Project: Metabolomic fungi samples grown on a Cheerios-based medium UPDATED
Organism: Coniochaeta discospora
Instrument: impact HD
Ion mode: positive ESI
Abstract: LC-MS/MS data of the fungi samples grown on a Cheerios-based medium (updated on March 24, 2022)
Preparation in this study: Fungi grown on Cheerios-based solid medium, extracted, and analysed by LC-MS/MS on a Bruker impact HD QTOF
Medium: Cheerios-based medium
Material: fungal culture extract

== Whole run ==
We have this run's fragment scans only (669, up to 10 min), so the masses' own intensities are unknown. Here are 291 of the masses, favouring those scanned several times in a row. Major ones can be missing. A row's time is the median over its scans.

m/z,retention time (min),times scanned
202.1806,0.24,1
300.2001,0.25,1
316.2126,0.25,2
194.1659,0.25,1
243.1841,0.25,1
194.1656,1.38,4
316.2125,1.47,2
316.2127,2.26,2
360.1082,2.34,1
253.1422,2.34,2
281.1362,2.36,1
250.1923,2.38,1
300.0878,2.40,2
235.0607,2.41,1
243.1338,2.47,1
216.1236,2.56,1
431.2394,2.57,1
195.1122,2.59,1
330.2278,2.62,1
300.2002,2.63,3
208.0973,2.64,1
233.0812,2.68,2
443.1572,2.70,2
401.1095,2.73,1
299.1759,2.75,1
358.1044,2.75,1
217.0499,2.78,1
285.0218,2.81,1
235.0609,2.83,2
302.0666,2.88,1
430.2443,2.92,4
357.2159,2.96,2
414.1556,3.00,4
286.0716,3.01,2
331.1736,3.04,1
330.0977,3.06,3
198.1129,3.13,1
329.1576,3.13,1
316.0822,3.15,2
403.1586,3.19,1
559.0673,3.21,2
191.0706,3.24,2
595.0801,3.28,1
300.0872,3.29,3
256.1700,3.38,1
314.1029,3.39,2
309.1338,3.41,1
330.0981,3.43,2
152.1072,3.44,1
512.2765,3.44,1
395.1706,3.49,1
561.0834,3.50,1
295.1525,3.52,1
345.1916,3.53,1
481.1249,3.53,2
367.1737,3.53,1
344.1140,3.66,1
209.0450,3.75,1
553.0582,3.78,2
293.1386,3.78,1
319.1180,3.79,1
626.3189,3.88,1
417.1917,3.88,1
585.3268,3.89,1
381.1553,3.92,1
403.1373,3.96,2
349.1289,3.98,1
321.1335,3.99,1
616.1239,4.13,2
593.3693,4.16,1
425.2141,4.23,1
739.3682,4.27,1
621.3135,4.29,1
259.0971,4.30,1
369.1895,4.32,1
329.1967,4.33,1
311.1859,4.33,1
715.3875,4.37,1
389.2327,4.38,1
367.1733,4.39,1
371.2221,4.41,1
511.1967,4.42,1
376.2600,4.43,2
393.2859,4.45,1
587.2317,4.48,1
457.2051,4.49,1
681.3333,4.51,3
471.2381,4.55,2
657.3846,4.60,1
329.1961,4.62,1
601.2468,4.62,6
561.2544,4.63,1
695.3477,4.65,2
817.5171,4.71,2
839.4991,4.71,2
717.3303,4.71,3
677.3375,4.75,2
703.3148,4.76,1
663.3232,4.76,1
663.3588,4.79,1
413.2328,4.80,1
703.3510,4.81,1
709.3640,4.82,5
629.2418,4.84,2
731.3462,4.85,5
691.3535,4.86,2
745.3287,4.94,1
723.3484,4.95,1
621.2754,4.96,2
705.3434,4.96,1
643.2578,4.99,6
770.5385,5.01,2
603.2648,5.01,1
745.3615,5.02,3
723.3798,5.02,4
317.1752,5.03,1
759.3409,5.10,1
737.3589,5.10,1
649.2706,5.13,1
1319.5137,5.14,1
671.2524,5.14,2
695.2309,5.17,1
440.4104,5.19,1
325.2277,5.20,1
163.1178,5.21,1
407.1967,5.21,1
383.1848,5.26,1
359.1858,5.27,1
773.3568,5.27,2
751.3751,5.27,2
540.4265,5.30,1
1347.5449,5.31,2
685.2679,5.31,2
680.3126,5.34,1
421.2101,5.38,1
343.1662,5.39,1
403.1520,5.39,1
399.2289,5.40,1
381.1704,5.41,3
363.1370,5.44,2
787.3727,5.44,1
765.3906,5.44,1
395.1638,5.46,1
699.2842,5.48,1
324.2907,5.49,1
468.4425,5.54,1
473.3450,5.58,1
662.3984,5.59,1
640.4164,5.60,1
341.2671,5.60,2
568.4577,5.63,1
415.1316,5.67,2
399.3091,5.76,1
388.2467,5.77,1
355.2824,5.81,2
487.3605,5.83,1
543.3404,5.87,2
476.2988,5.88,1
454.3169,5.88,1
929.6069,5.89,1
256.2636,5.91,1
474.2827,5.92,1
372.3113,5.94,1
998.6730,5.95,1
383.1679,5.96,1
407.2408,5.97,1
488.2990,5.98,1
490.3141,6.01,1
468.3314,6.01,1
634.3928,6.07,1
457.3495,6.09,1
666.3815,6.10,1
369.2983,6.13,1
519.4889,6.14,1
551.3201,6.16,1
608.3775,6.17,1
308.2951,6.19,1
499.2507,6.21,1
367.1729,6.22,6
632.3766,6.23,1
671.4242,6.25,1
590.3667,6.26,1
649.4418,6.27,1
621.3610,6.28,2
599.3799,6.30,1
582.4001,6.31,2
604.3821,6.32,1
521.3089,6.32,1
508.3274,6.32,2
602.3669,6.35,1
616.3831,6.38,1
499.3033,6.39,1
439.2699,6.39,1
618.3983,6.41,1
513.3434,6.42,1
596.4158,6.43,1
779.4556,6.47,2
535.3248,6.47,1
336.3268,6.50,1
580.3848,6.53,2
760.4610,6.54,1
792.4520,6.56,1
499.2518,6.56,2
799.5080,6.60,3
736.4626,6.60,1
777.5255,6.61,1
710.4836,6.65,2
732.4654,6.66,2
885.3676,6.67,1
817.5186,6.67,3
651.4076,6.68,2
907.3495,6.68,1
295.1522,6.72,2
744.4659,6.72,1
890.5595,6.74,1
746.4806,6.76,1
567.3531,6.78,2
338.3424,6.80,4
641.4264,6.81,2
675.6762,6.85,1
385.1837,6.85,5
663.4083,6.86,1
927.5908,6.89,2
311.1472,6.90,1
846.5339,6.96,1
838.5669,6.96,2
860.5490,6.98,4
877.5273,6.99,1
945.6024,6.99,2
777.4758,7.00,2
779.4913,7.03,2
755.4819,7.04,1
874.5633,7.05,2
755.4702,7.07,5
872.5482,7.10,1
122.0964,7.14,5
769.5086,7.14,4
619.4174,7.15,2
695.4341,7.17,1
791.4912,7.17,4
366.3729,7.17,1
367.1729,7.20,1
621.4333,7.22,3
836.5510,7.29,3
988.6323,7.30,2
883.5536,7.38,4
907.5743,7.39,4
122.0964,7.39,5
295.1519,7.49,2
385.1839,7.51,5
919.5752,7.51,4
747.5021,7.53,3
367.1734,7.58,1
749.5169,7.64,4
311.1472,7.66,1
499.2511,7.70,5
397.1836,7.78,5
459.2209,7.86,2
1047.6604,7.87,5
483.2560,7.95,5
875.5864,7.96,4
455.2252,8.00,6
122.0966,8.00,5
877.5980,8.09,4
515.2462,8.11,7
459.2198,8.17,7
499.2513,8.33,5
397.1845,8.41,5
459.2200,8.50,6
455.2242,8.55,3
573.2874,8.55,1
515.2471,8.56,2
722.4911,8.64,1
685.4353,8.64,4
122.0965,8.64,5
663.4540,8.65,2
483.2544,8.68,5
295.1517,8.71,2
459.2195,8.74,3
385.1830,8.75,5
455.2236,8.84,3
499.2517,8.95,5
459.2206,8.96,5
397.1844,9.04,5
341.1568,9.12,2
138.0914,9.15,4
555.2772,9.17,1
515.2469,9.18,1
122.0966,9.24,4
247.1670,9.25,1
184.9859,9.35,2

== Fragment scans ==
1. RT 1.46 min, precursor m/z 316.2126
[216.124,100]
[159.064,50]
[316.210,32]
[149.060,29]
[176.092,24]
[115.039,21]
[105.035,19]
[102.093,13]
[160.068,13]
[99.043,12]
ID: [M+H]+ of C16H29NO5; best candidate, uncertain: COC(=O)CCC(=O)OCCN1C(C)(C)CC(O)CC1(C)C. (p = 0.67). Likely class: Fatty Acyls. A better scan would help confirm this.
Assigned peaks: 316.210: C16H30NO5+ precursor | 216.124: C10H18NO4+ | 176.092: C7H14NO4+ | 149.060: C9H9O2+ | 115.039: C5H7O3+
Ranked candidates for C16H29NO5 [M+H]+: 0.67 COC(=O)CCC(=O)OCCN1C(C)(C)CC(O)CC1(C)C | 0.03 C=C(CC(=O)OC)OOCCN1C(C)(C)CC(O)CC1(C)C | 0.30 other

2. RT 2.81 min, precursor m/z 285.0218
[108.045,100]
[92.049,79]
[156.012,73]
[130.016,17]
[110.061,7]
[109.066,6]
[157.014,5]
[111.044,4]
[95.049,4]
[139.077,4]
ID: [M+H]+ of Sulfachloropyridazine (C10H9ClN4O2S); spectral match. Nc1ccc(S(=O)(=O)Nc2ccc(Cl)nn2)cc1 No standard was run, so an isomer is possible. Belongs to Benzenoids / Benzene and substituted derivatives.
Assigned peaks: 156.012: C6H6NO2S+ (*S(=O)(=O)c1ccc(N)cc1) | 130.016: C4H5ClN3+ (*Nc1ccc(Cl)nn1) | 110.061: C6H8NO+ | 108.045: C6H6NO+ | 92.049: C6H6N+ (*c1ccc(N)cc1)

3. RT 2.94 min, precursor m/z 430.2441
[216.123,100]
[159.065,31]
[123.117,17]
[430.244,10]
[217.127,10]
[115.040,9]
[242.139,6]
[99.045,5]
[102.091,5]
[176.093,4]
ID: Likely COC(=O)CCC(=O)OCCN1C(C)(C)CC(OC(=O)CCC(=O)OC)CC1(C)C (C21H35NO8, [M+H]+). (p = 0.78). Likely class: Carboxylic acids and derivatives.
Assigned peaks: 430.244: C21H36NO8+ precursor | 242.139: C12H20NO4+ | 216.123: C10H18NO4+ | 159.065: C7H11O4+ (*CCOC(=O)CCC(=O)OC) | 123.117: C9H15+ | 115.040: C5H7O3+ (*C(=O)CCC(=O)OC) | 102.091: C5H12NO+ | 99.045: C5H7O2+
Ranked candidates for C21H35NO8 [M+H]+: 0.78 COC(=O)CCC(=O)OCCN1C(C)(C)CC(OC(=O)CCC(=O)OC)CC1(C)C | 0.22 other

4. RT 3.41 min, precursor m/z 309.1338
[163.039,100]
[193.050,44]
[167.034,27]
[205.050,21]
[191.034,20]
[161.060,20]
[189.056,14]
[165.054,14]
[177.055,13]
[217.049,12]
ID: [M+H]+ of 5,13,15-trihydroxy-9-methyl-10-oxabicyclo[10.4.0]hexadeca-1(12),13,15-triene-3,11-dione (C16H20O6); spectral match. CC1CCCC(O)CC(=O)Cc2cc(O)cc(O)c2C(=O)O1. Class: Phenylpropanoids and polyketides > Macrolides and analogues.
Assigned peaks: 205.050: C11H9O4+ | 193.050: C10H9O4+ | 191.034: C10H7O4+ | 177.055: C10H9O3+ | 167.034: C8H7O4+ | 165.054: C9H9O3+ | 163.039: C9H7O3+ | 161.060: C10H9O2+

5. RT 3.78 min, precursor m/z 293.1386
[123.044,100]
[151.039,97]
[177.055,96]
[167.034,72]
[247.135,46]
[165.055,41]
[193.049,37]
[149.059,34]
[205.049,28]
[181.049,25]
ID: Tentative: curvularin (C16H20O5, [M+H]+), C1(C)CCCCCC(=O)c2c(O)cc(O)cc2CC(=O)O1, or a close isomer. Belongs to Phenylpropanoids and polyketides > Macrolides and analogues.
Assigned peaks: 205.049: C11H9O4+ (loss of C5H12O) | 193.049: C10H9O4+ | 177.055: C10H9O3+ | 167.034: C8H7O4+ | 165.055: C9H9O3+ | 151.039: C8H7O3+ | 149.059: C9H9O2+

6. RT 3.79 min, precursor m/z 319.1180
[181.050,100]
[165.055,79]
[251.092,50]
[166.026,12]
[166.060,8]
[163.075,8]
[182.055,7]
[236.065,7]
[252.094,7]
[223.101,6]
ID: Likely Dechlorogriseofulvin, COC1=CC(=O)CC(C)C12Oc1cc(OC)cc(OC)c1C2=O (C17H18O6, [M+H]+). (p = 0.76). Likely class: Benzofurans.
Assigned peaks: 251.092: C13H15O5+ (loss of C4H4O) | 181.050: C9H9O4+ | 166.026: C8H6O4+• | 165.055: C9H9O3+ | 163.075: C10H11O2+
Ranked candidates for C17H18O6 [M+H]+: 0.76 Dechlorogriseofulvin, COC1=CC(=O)CC(C)C12Oc1cc(OC)cc(OC)c1C2=O | 0.04 COC1=CC(=O)C2(Oc3cc(OC)cc(OC)c3C2=O)C(C)C1 | 0.20 other

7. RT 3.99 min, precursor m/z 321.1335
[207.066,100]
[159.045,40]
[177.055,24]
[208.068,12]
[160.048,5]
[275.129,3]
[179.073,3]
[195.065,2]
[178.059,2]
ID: [M+H]+, C17H20O6, O=C1OCc2c(C)c(OC)c(CC=C(C)CCC(=O)O)c(O)c21, mycophenolic acid [level 2]. Class: Organoheterocyclic compounds > Isocoumarans.
Assigned peaks: 275.129: C16H19O4+ (loss of CH2O2) | 207.066: C11H11O4+ (*Cc1c(O)c2c(c(C)c1OC)COC2=O) | 195.065: C10H11O4+ (*c1c(O)c2c(c(C)c1OC)COC2=O) | 177.055: C10H9O3+ | 159.045: C10H7O2+

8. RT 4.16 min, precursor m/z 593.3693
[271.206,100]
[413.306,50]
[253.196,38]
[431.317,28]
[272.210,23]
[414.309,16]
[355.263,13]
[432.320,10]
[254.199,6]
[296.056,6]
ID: [M+H]+ of C33H52O9; a weak lead is CC1C2C(CC3C4CC=C5CC(O)CCC5(C)C4CCC32C)OC12CCC(C)(COC1OC(CO)C(O)C(O)C1O)O2 or something close to it. (p = 0.50). Likely class: Steroids and steroid derivatives.
Assigned peaks: 431.317: C27H43O4+ | 413.306: C27H41O3+ | 355.263: C24H35O2+ | 271.206: C19H27O+ | 253.196: C19H25+

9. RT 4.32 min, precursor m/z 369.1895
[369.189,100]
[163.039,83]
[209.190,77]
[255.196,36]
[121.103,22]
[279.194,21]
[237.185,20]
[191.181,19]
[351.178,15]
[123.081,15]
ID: [M+Na]+ of C17H30O7; a weak lead is 3-Hydroxytetradecane-1,3,4-tricarboxylate, CCCCCCCCCCC(C(=O)O)C(O)(CCC(=O)O)C(=O)O or something close to it. A better scan would help confirm this. (p = 0.53).
Assigned peaks: 369.189: C17H30NaO7+ precursor | 351.178: C17H28NaO6+ (loss of H2O) | 279.194: C15H28NaO3+ (loss of C2H2O4) | 255.196: C15H27O3+ | 237.185: C15H25O2+ | 209.190: C14H25O+ | 191.181: C14H23+ | 163.039: C9H7O3+ | 123.081: C8H11O+
Ranked candidates for C17H30O7 [M+Na]+: 0.24 3-Hydroxytetradecane-1,3,4-tricarboxylate, CCCCCCCCCCC(C(=O)O)C(O)(CCC(=O)O)C(=O)O | 0.07 2-hydroxytetradecane-1,2,3-tricarboxylic acid, CCCCCCCCCCCC(C(=O)O)C(O)(CC(=O)O)C(=O)O | 0.69 other

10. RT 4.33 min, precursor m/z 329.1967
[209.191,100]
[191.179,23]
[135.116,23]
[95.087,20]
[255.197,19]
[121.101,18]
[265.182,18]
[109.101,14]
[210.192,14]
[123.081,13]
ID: Elutes with scan 9, and together they fit one molecule, C17H30O7, as [M+Na]+ there and [M+H-H2O]+ here. From this scan alone: [M+H]+ of C17H28O6: CCCCCCCCCCC(C(=O)O)C1(C(=O)O)CCC(=O)O1, or an isomer much like it. (p = 0.92).
Assigned peaks: 255.197: C15H27O3+ (loss of C2H2O3) | 209.191: C14H25O+ | 191.179: C14H23+ | 135.116: C10H15+ | 123.081: C8H11O+ | 121.101: C9H13+ | 109.101: C8H13+ | 95.087: C7H11+

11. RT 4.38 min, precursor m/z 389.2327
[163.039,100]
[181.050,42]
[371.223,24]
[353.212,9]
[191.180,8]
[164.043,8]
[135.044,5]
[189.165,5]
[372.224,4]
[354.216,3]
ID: [M+H]+ of C23H32O5; a weak lead is Mer-NF5003E, CC1CCC2C(C)(C)C(O)CCC2(C)C12Cc1c(O)cc(CO)c(C=O)c1O2 or something close to it. (p = 0.62).
Assigned peaks: 371.223: C23H31O4+ (loss of H2O) | 353.212: C23H29O3+ (loss of 2 H2O) | 191.180: C14H23+ | 189.165: C14H21+ | 181.050: C9H9O4+ | 163.039: C9H7O3+ | 135.044: C8H7O2+
Ranked candidates for C23H32O5 [M+H]+: 0.36 Mer-NF5003E, CC1CCC2C(C)(C)C(O)CCC2(C)C12Cc1c(O)cc(CO)c(C=O)c1O2 | 0.19 Myrothecisin D, CC1CCC2C(=CCC(O)C2(C)C)C1(C)Cc1c(O)cc(CO)c(C=O)c1O | 0.13 CC1CCC2C(C)(C)C(O)CCC2(C)C12Cc1c(cc(CO)c(C=O)c1O)O2 | 0.32 other

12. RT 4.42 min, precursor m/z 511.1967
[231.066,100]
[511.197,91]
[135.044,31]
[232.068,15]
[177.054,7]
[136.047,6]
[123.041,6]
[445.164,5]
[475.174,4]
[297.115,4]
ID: [M+H]+ of C28H30O9; a weak lead is Terreulactone A, COc1ccc(-c2cc3c(c(=O)o2)CC2(O)C(C)(CCC45OC(=O)C(OC)(C(=O)C24C)C5(C)C)O3)cc1 or something close to it. (p = 0.51).
Assigned peaks: 511.197: C28H31O9+ precursor | 445.164: C27H25O6+ | 231.066: C13H11O4+ | 177.054: C10H9O3+ | 135.044: C8H7O2+
Ranked candidates for C28H30O9 [M+H]+: 0.35 Terreulactone A, COc1ccc(-c2cc3c(c(=O)o2)CC2(O)C(C)(CCC45OC(=O)C(OC)(C(=O)C24C)C5(C)C)O3)cc1 | 0.23 Millmerranone E, COc1ccc(-c2cc3c(c(=O)o2)CC2(O)C(C)(CCC4(O)C(C)(C)C5=C(OCO5)C(=O)C24C)O3)cc1 | 0.42 other

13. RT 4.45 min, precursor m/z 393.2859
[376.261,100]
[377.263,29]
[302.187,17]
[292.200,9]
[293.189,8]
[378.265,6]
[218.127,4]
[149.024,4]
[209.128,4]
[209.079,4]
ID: [M+NH4]+ of C21H33N3O3; best candidate, uncertain: CC(C)(C)C(=O)Nc1cc(NC(=O)C(C)(C)C)cc(NC(=O)C(C)(C)C)c1. (p = 0.65). Likely class: Benzene and substituted derivatives.
Assigned peaks: 376.261: C21H34N3O3+ (loss of NH3) | 149.024: C8H5O3+
Ranked candidates for C21H33N3O3 [M+NH4]+: 0.65 CC(C)(C)C(=O)Nc1cc(NC(=O)C(C)(C)C)cc(NC(=O)C(C)(C)C)c1 | 0.05 N-[3,5-bis(2-methylbutanoylamino)phenyl]-2-methylbutanamide, CCC(C)C(=O)Nc1cc(NC(=O)C(C)CC)cc(NC(=O)C(C)CC)c1 | 0.30 other

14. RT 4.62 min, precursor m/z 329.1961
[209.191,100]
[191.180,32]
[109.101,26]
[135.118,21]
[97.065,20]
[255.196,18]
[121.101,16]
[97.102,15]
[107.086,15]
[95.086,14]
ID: [M+H]+ of C17H28O6. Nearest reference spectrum 2-[(1S)-1-carboxyundecyl]-5-oxotetrahydrofuran-2-carboxylic acid, CCCCCCCCCCC(C(=O)O)C1(C(=O)O)CCC(=O)O1; the fit is partial, so an isomer is as likely. Chain isomers are possible. Belongs to Organic acids and derivatives > Carboxylic acids and derivatives.
Assigned peaks: 255.196: C15H27O3+ (loss of C2H2O3) | 209.191: C14H25O+ | 191.180: C14H23+ | 135.118: C10H15+ | 121.101: C9H13+ | 109.101: C8H13+ | 107.086: C8H11+ | 97.065: C6H9O+ | 95.086: C7H11+

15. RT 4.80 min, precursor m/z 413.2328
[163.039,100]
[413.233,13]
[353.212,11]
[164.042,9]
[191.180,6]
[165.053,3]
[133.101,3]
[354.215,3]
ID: [M+H-H2O]+ of C25H34O6; a weak lead is Stachybotrysin B, CC(=O)OC1CCC2(C)C(CCC(C)C23Cc2c(O)cc(CO)c(C=O)c2O3)C1(C)C or something close to it. (p = 0.61).
Assigned peaks: 413.233: C25H33O5+ precursor | 353.212: C23H29O3+ (loss of C2H4O2) | 191.180: C14H23+ | 163.039: C9H7O3+
Ranked candidates for C25H34O6 [M+H-H2O]+: 0.06 Stachybotrysin B, CC(=O)OC1CCC2(C)C(CCC(C)C23Cc2c(O)cc(CO)c(C=O)c2O3)C1(C)C | 0.05 Myrothecisin C, CC(=O)OC1CC=C2C(CCC(C)C2(C)Cc2c(O)cc(CO)c(C=O)c2O)C1(C)C | 0.89 other

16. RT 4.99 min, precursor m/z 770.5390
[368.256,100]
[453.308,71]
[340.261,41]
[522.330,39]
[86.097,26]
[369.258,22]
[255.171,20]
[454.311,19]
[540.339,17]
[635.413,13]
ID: [M+H]+ of C38H71N7O9; a weak lead is CCCCCCCC(=O)NCC(=O)NC(C)C(=O)NC(CC(C)C)C(=O)NC(C)(C)C(=O)NC(CO)C(=O)NC(C(=O)NC(CO)CC(C)C)C(C)CC or something close to it. (p = 0.52).
Assigned peaks: 540.339: C26H46N5O7+ | 522.330: C26H44N5O6+ | 340.261: C18H34N3O3+ | 255.171: C13H23N2O3+ | 86.097: C5H12N+
Ranked candidates for C38H71N7O9 [M+H]+: 0.23 CCCCCCCC(=O)NCC(=O)NC(C)C(=O)NC(CC(C)C)C(=O)NC(C)(C)C(=O)NC(CO)C(=O)NC(C(=O)NC(CO)CC(C)C)C(C)CC | 0.77 other

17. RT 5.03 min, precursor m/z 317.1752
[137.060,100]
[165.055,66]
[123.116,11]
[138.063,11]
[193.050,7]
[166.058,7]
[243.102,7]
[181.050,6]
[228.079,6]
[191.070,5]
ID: Neutral formula C19H24O4 ([M+H]+); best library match 6-[(3E,5E,7S)-5,7-dimethyl-2-oxonona-3,5-dienyl]-2,4-dihydroxy-3-methylbenzaldehyde, SMILES Oc1cc(CC(=O)C=CC(C)=CC(C)CC)c(C=O)c(O)c1C. The spectrum does not separate it from CCC(C)=CC(C)=CCC(=O)Cc1cc(O)c(C)c(O)c1C=O. Class: Organic oxygen compounds / Organooxygen compounds.
Assigned peaks: 243.102: C15H15O3+ (loss of C4H10O) | 193.050: C10H9O4+ | 191.070: C11H11O3+ | 181.050: C9H9O4+ | 165.055: C9H9O3+ | 137.060: C8H9O2+ | 123.116: C9H15+

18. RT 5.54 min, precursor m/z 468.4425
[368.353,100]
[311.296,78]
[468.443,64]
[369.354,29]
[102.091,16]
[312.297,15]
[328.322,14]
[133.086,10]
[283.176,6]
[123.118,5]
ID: [M+H]+ of C29H57NO3; a weak lead is CCCCCCCCCCCCCCCCCC(=O)OCCN1C(C)(C)CC(O)CC1(C)C or something close to it. (p = 0.61). Likely class: Fatty Acyls.
Assigned peaks: 468.443: C29H58NO3+ precursor | 368.353: C23H46NO2+ | 328.322: C20H42NO2+ | 311.296: C20H39O2+ | 123.118: C9H15+ | 102.091: C5H12NO+

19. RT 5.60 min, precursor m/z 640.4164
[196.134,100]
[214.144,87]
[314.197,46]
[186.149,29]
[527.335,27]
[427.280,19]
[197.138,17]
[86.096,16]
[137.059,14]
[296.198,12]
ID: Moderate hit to Enniatin B, CC(C)C1OC(=O)C(C(C)C)N(C)C(=O)C(C(C)C)OC(=O)C(C(C)C)N(C)C(=O)C(C(C)C)OC(=O)C(C(C)C)N(C)C1=O; C33H57N3O9 as [M+H]+. The formula is firmer than the structure. Class: Organic acids and derivatives / Peptidomimetics.
Assigned peaks: 527.335: C27H47N2O8+ | 427.280: C22H39N2O6+ | 314.197: C16H28NO5+ | 214.144: C11H20NO3+ | 196.134: C11H18NO2+ | 186.149: C10H20NO2+ | 86.096: C5H12N+

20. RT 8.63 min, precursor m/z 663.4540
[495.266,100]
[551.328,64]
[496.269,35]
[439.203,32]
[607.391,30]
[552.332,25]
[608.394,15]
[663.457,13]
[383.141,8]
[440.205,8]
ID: [M+H]+ of Tris(2,4-di-tert-butylphenyl)phosphate (C42H63O4P); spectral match. CC(C)(C)c1ccc(OP(=O)(Oc2ccc(C(C)(C)C)cc2C(C)(C)C)Oc2ccc(C(C)(C)C)cc2C(C)(C)C)c(C(C)(C)C)c1. Class: Organic phosphoric acids and derivatives.
Assigned peaks: 663.457: C42H64O4P+ precursor | 607.391: C38H56O4P+ (loss of C4H8) | 551.328: C34H48O4P+ | 495.266: C30H40O4P+ | 439.203: C26H32O4P+ | 383.141: C22H24O4P+

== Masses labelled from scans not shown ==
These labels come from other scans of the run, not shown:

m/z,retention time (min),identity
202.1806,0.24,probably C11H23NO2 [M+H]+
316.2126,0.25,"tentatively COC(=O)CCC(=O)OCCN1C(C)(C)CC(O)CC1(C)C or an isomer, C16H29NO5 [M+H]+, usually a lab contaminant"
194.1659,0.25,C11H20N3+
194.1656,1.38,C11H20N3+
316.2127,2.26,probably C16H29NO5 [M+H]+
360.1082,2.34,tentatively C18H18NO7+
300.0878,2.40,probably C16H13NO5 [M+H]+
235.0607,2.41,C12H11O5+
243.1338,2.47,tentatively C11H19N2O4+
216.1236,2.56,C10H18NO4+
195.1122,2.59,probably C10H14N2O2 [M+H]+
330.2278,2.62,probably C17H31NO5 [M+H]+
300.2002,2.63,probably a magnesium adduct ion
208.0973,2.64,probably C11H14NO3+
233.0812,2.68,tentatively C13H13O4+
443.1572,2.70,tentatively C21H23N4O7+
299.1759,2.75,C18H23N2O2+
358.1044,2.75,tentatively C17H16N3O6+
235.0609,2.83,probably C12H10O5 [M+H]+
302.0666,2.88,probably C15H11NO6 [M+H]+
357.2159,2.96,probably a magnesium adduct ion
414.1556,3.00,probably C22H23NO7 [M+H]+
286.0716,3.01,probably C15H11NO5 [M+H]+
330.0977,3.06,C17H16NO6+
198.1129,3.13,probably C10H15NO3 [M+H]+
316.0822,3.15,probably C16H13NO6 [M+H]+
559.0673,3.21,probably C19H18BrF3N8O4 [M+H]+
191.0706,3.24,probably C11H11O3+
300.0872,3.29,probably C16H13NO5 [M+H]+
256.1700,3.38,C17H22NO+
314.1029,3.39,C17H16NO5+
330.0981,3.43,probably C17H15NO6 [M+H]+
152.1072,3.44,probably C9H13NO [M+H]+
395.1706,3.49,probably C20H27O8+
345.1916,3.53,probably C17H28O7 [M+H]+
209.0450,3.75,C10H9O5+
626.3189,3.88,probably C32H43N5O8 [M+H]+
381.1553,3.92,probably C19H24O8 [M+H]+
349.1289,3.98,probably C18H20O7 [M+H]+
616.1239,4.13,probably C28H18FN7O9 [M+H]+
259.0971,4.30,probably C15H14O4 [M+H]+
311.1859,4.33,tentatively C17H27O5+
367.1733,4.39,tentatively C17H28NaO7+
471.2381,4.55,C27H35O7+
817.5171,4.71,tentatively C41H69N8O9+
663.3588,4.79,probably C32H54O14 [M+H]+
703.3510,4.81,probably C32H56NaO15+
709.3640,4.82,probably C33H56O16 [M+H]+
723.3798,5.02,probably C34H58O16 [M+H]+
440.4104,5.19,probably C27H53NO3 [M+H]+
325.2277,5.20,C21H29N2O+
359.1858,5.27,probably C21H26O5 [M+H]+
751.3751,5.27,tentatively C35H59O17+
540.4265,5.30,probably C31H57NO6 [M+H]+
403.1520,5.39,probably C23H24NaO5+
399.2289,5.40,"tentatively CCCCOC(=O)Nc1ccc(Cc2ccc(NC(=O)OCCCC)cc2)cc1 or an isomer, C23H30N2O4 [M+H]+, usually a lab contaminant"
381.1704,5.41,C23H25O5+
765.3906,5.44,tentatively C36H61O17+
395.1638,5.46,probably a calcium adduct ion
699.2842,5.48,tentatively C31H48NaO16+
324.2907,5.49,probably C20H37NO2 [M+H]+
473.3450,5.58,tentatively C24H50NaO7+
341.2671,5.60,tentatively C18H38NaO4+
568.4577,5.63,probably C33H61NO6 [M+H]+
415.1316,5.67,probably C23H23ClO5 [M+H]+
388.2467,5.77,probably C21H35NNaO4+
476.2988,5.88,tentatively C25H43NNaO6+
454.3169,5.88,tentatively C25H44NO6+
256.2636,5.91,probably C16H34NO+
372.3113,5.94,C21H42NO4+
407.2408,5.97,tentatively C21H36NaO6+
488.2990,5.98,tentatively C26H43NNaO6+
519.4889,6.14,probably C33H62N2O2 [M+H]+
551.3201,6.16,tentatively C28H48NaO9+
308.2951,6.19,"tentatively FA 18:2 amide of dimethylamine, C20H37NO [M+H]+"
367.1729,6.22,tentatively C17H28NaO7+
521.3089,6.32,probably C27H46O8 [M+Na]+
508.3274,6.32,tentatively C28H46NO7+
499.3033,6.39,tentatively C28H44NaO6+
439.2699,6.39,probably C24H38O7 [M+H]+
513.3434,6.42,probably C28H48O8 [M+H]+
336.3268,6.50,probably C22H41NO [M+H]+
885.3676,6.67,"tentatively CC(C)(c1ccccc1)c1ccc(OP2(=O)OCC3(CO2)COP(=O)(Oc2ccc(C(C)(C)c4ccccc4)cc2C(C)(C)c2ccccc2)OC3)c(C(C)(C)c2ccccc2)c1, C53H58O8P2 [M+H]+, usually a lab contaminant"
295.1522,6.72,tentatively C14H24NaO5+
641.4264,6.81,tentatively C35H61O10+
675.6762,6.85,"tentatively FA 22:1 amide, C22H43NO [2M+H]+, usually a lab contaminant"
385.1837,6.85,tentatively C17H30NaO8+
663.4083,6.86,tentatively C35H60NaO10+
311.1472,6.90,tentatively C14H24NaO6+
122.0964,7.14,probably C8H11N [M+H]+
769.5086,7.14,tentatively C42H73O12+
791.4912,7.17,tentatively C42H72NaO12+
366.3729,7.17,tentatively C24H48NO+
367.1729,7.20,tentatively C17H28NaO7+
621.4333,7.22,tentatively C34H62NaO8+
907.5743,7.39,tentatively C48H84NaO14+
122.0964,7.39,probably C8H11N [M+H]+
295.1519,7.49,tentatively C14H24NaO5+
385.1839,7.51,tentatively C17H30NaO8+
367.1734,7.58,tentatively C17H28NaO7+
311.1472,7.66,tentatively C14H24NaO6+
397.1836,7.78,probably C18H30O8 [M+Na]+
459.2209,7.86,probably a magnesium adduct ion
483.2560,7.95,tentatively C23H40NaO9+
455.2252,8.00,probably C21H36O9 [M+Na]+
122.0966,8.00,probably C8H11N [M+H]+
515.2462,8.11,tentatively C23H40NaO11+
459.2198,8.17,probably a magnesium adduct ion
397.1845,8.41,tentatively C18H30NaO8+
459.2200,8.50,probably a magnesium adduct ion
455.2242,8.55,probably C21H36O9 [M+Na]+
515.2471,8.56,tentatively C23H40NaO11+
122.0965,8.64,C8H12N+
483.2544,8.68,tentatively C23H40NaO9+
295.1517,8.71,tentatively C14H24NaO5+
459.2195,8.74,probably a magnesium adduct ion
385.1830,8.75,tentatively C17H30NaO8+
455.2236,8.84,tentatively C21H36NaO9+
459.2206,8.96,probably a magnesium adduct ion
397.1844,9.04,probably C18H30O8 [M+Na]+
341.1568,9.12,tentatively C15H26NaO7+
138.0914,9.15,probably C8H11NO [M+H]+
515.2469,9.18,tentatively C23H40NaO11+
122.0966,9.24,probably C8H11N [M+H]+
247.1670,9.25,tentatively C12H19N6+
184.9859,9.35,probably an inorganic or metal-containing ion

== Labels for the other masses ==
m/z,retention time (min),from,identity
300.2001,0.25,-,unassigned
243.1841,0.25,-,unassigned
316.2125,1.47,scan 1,"tentatively COC(=O)CCC(=O)OCCN1C(C)(C)CC(O)CC1(C)C, C16H29NO5 [M+H]+, usually a lab contaminant"
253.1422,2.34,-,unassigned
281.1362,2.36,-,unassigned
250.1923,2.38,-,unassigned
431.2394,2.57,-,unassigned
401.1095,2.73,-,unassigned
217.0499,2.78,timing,probably [M+H-H2O]+ of the molecule that gives 235.0609 (C12H10O5)
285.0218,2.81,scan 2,"putatively Sulfachloropyridazine, C10H9ClN4O2S [M+H]+, often an added standard"
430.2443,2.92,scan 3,"likely COC(=O)CCC(=O)OCCN1C(C)(C)CC(OC(=O)CCC(=O)OC)CC1(C)C, C21H35NO8 [M+H]+, usually a lab contaminant"
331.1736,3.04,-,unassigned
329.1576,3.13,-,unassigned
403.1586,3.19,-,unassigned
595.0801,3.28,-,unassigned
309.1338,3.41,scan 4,"putatively 5,13,15-trihydroxy-9-methyl-10-oxabicyclo[10.4.0]hexadeca-1(12),13,15-triene-3,11-dione, C16H20O6 [M+H]+"
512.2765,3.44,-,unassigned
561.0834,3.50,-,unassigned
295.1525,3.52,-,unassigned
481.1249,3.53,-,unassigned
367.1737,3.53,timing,probably [M+Na]+ of the molecule that gives 345.1916 (C17H28O7)
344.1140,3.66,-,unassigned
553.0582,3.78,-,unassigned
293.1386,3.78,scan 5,"tentatively curvularin or an isomer, C16H20O5 [M+H]+"
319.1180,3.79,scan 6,"likely Dechlorogriseofulvin, C17H18O6 [M+H]+"
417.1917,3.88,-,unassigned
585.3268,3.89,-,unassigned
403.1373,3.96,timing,probably [M+Na]+ of the molecule that gives 381.1553 (C19H24O8)
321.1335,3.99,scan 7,"putatively mycophenolic acid, C17H20O6 [M+H]+"
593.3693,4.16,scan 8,"tentatively CC1C2C(CC3C4CC=C5CC(O)CCC5(C)C4CCC32C)OC12CCC(C)(COC1OC(CO)C(O)C(O)C1O)O2 or an isomer, C33H52O9 [M+H]+"
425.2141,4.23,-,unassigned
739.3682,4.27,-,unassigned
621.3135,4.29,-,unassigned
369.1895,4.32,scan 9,"tentatively 3-Hydroxytetradecane-1,3,4-tricarboxylate or an isomer, C17H30O7 [M+Na]+"
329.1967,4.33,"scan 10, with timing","CCCCCCCCCCC(C(=O)O)C1(C(=O)O)CCC(=O)O1 or an isomer, C17H28O6 [M+H]+, though it may just be [M+H-H2O]+ of the molecule that gives 369.1895 (tentatively 3-Hydroxytetradecane-1,3,4-tricarboxylate or an isomer)"
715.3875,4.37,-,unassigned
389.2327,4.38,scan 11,"tentatively Mer-NF5003E or an isomer, C23H32O5 [M+H]+"
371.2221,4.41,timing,probably [M+H-H2O]+ of the molecule that gives 389.2327 (tentatively Mer-NF5003E or an isomer)
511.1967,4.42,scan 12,"tentatively Terreulactone A or an isomer, C28H30O9 [M+H]+"
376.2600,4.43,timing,"probably [M+H]+ of the molecule that gives 393.2859 (C21H33N3O3), usually a lab contaminant"
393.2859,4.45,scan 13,"tentatively CC(C)(C)C(=O)Nc1cc(NC(=O)C(C)(C)C)cc(NC(=O)C(C)(C)C)c1, C21H33N3O3 [M+NH4]+, usually a lab contaminant"
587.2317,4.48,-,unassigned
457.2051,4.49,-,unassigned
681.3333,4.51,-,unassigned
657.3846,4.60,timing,probably [2M+H]+ of the molecule that gives 329.1961 (C17H28O6)
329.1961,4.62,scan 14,"tentatively 2-[(1S)-1-carboxyundecyl]-5-oxotetrahydrofuran-2-carboxylic acid or an isomer, C17H28O6 [M+H]+"
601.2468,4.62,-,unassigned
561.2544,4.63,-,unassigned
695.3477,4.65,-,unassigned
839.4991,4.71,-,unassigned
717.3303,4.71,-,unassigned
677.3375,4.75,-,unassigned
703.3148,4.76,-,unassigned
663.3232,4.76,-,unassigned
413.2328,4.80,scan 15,"tentatively Stachybotrysin B or an isomer, C25H34O6 [M+H-H2O]+"
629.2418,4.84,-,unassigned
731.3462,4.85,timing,probably [M+Na]+ of the molecule that gives 709.3640 (C33H56O16)
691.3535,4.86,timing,probably [M+H-H2O]+ of the molecule that gives 709.3640 (C33H56O16)
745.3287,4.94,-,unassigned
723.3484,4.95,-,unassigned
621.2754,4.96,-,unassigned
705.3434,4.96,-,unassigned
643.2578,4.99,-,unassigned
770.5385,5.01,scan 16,"tentatively CCCCCCCC(=O)NCC(=O)NC(C)C(=O)NC(CC(C)C)C(=O)NC(C)(C)C(=O)NC(CO)C(=O)NC(C(=O)NC(CO)CC(C)C)C(C)CC or an isomer, C38H71N7O9 [M+H]+"
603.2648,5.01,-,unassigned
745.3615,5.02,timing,probably [M+Na]+ of the molecule that gives 723.3798 (C34H58O16)
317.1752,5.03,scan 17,"putatively 6-[(3E,5E,7S)-5,7-dimethyl-2-oxonona-3,5-dienyl]-2,4-dihydroxy-3-methylbenzaldehyde or an isomer, C19H24O4 [M+H]+"
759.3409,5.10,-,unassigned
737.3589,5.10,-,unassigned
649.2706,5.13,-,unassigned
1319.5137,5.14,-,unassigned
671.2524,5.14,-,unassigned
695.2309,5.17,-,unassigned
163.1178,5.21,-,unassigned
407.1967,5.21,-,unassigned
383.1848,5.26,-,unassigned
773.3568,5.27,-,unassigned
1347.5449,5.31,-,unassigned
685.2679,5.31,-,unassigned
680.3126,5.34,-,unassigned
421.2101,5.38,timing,"probably [M+Na]+ of the molecule that gives 399.2289 (tentatively CCCCOC(=O)Nc1ccc(Cc2ccc(NC(=O)OCCCC)cc2)cc1 or an isomer), usually a lab contaminant"
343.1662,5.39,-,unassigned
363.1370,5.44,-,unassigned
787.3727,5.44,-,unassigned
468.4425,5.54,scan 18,"tentatively CCCCCCCCCCCCCCCCCC(=O)OCCN1C(C)(C)CC(O)CC1(C)C or an isomer, C29H57NO3 [M+H]+, usually a lab contaminant"
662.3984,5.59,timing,probably [M+Na]+ of the molecule that gives 640.4164 (tentatively Enniatin B or an isomer)
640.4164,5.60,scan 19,"tentatively Enniatin B or an isomer, C33H57N3O9 [M+H]+"
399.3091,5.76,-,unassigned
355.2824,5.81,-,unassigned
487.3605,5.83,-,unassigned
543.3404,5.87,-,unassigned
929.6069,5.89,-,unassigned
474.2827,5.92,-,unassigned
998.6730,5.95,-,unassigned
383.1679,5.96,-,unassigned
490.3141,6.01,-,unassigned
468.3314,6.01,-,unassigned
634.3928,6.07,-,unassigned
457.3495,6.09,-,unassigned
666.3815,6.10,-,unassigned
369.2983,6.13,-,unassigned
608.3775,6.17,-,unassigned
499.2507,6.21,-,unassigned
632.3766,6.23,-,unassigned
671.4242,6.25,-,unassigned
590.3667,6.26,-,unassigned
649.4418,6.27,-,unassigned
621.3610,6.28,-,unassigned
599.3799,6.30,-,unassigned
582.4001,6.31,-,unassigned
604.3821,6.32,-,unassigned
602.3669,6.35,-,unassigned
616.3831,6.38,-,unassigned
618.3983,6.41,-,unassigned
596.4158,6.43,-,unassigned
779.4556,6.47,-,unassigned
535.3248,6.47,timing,probably [M+Na]+ of the molecule that gives 513.3434 (C28H48O8)
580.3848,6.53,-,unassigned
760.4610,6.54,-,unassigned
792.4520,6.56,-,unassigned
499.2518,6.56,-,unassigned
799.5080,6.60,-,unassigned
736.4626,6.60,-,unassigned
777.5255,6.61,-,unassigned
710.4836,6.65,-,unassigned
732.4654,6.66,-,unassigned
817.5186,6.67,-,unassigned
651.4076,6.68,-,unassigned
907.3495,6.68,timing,"probably [M+Na]+ of the molecule that gives 885.3676 (C53H58O8P2), usually a lab contaminant"
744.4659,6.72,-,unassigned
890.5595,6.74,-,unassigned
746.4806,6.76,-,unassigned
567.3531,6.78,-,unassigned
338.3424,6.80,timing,"probably [M+H]+ of the molecule that gives 675.6762 (tentatively FA 22:1 amide), usually a lab contaminant"
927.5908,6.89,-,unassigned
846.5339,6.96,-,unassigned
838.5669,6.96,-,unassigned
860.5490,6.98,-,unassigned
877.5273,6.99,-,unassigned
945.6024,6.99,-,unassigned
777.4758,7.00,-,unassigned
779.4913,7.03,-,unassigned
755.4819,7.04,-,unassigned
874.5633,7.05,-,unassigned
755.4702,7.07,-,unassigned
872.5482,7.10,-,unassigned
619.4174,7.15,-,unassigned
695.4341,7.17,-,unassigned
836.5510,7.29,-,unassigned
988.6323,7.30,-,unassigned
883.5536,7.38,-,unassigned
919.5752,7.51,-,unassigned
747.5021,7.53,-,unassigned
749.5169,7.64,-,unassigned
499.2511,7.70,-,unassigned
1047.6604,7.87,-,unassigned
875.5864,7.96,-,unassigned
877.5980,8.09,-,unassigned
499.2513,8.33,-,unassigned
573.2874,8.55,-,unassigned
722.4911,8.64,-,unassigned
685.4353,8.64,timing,"probably [M+Na]+ of the molecule that gives 663.4540 (putatively Tris(2,4-di-tert-butylphenyl)phosphate), usually a lab contaminant"
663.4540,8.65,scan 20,"putatively Tris(2,4-di-tert-butylphenyl)phosphate, C42H63O4P [M+H]+, usually a lab contaminant"
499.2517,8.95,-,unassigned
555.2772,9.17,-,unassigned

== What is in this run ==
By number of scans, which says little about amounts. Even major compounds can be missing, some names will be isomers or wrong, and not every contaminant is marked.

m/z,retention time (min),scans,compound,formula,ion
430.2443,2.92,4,"likely COC(=O)CCC(=O)OCCN1C(C)(C)CC(OC(=O)CCC(=O)OC)CC1(C)C, usually a lab contaminant",C21H35NO8,[M+H]+
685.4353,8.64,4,"putatively Tris(2,4-di-tert-butylphenyl)phosphate, usually a lab contaminant",C42H63O4P,probably [M+Na]+
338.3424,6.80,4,"tentatively FA 22:1 amide, usually a lab contaminant",C22H43NO,probably [M+H]+
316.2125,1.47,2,"tentatively COC(=O)CCC(=O)OCCN1C(C)(C)CC(O)CC1(C)C, usually a lab contaminant",C16H29NO5,[M+H]+
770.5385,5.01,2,tentatively CCCCCCCC(=O)NCC(=O)NC(C)C(=O)NC(CC(C)C)C(=O)NC(C)(C)C(=O)NC(CO)C(=O)NC(C(=O)NC(CO)CC(C)C)C(C)CC or an isomer,C38H71N7O9,[M+H]+
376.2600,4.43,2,"tentatively CC(C)(C)C(=O)Nc1cc(NC(=O)C(C)(C)C)cc(NC(=O)C(C)(C)C)c1, usually a lab contaminant",C21H33N3O3,probably [M+H]+
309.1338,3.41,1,"putatively 5,13,15-trihydroxy-9-methyl-10-oxabicyclo[10.4.0]hexadeca-1(12),13,15-triene-3,11-dione",C16H20O6,[M+H]+
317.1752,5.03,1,"putatively 6-[(3E,5E,7S)-5,7-dimethyl-2-oxonona-3,5-dienyl]-2,4-dihydroxy-3-methylbenzaldehyde or an isomer",C19H24O4,[M+H]+
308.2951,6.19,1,tentatively FA 18:2 amide of dimethylamine,C20H37NO,[M+H]+
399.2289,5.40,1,"tentatively CCCCOC(=O)Nc1ccc(Cc2ccc(NC(=O)OCCCC)cc2)cc1 or an isomer, usually a lab contaminant",C23H30N2O4,[M+H]+
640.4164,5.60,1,tentatively Enniatin B or an isomer,C33H57N3O9,[M+H]+
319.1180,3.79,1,likely Dechlorogriseofulvin,C17H18O6,[M+H]+
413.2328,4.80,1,tentatively Stachybotrysin B or an isomer,C25H34O6,[M+H-H2O]+
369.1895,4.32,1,"tentatively 3-Hydroxytetradecane-1,3,4-tricarboxylate or an isomer",C17H30O7,[M+Na]+
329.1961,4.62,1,tentatively 2-[(1S)-1-carboxyundecyl]-5-oxotetrahydrofuran-2-carboxylic acid or an isomer,C17H28O6,[M+H]+
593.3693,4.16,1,tentatively CC1C2C(CC3C4CC=C5CC(O)CCC5(C)C4CCC32C)OC12CCC(C)(COC1OC(CO)C(O)C(O)C1O)O2 or an isomer,C33H52O9,[M+H]+
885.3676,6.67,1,"tentatively CC(C)(c1ccccc1)c1ccc(OP2(=O)OCC3(CO2)COP(=O)(Oc2ccc(C(C)(C)c4ccccc4)cc2C(C)(C)c2ccccc2)OC3)c(C(C)(C)c2ccccc2)c1, usually a lab contaminant",C53H58O8P2,[M+H]+
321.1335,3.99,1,putatively mycophenolic acid,C17H20O6,[M+H]+
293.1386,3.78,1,tentatively curvularin or an isomer,C16H20O5,[M+H]+
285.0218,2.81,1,"putatively Sulfachloropyridazine, often an added standard",C10H9ClN4O2S,[M+H]+
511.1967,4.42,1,tentatively Terreulactone A or an isomer,C28H30O9,[M+H]+
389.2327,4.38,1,tentatively Mer-NF5003E or an isomer,C23H32O5,[M+H]+
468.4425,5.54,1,"tentatively CCCCCCCCCCCCCCCCCC(=O)OCCN1C(C)(C)CC(O)CC1(C)C or an isomer, usually a lab contaminant",C29H57NO3,[M+H]+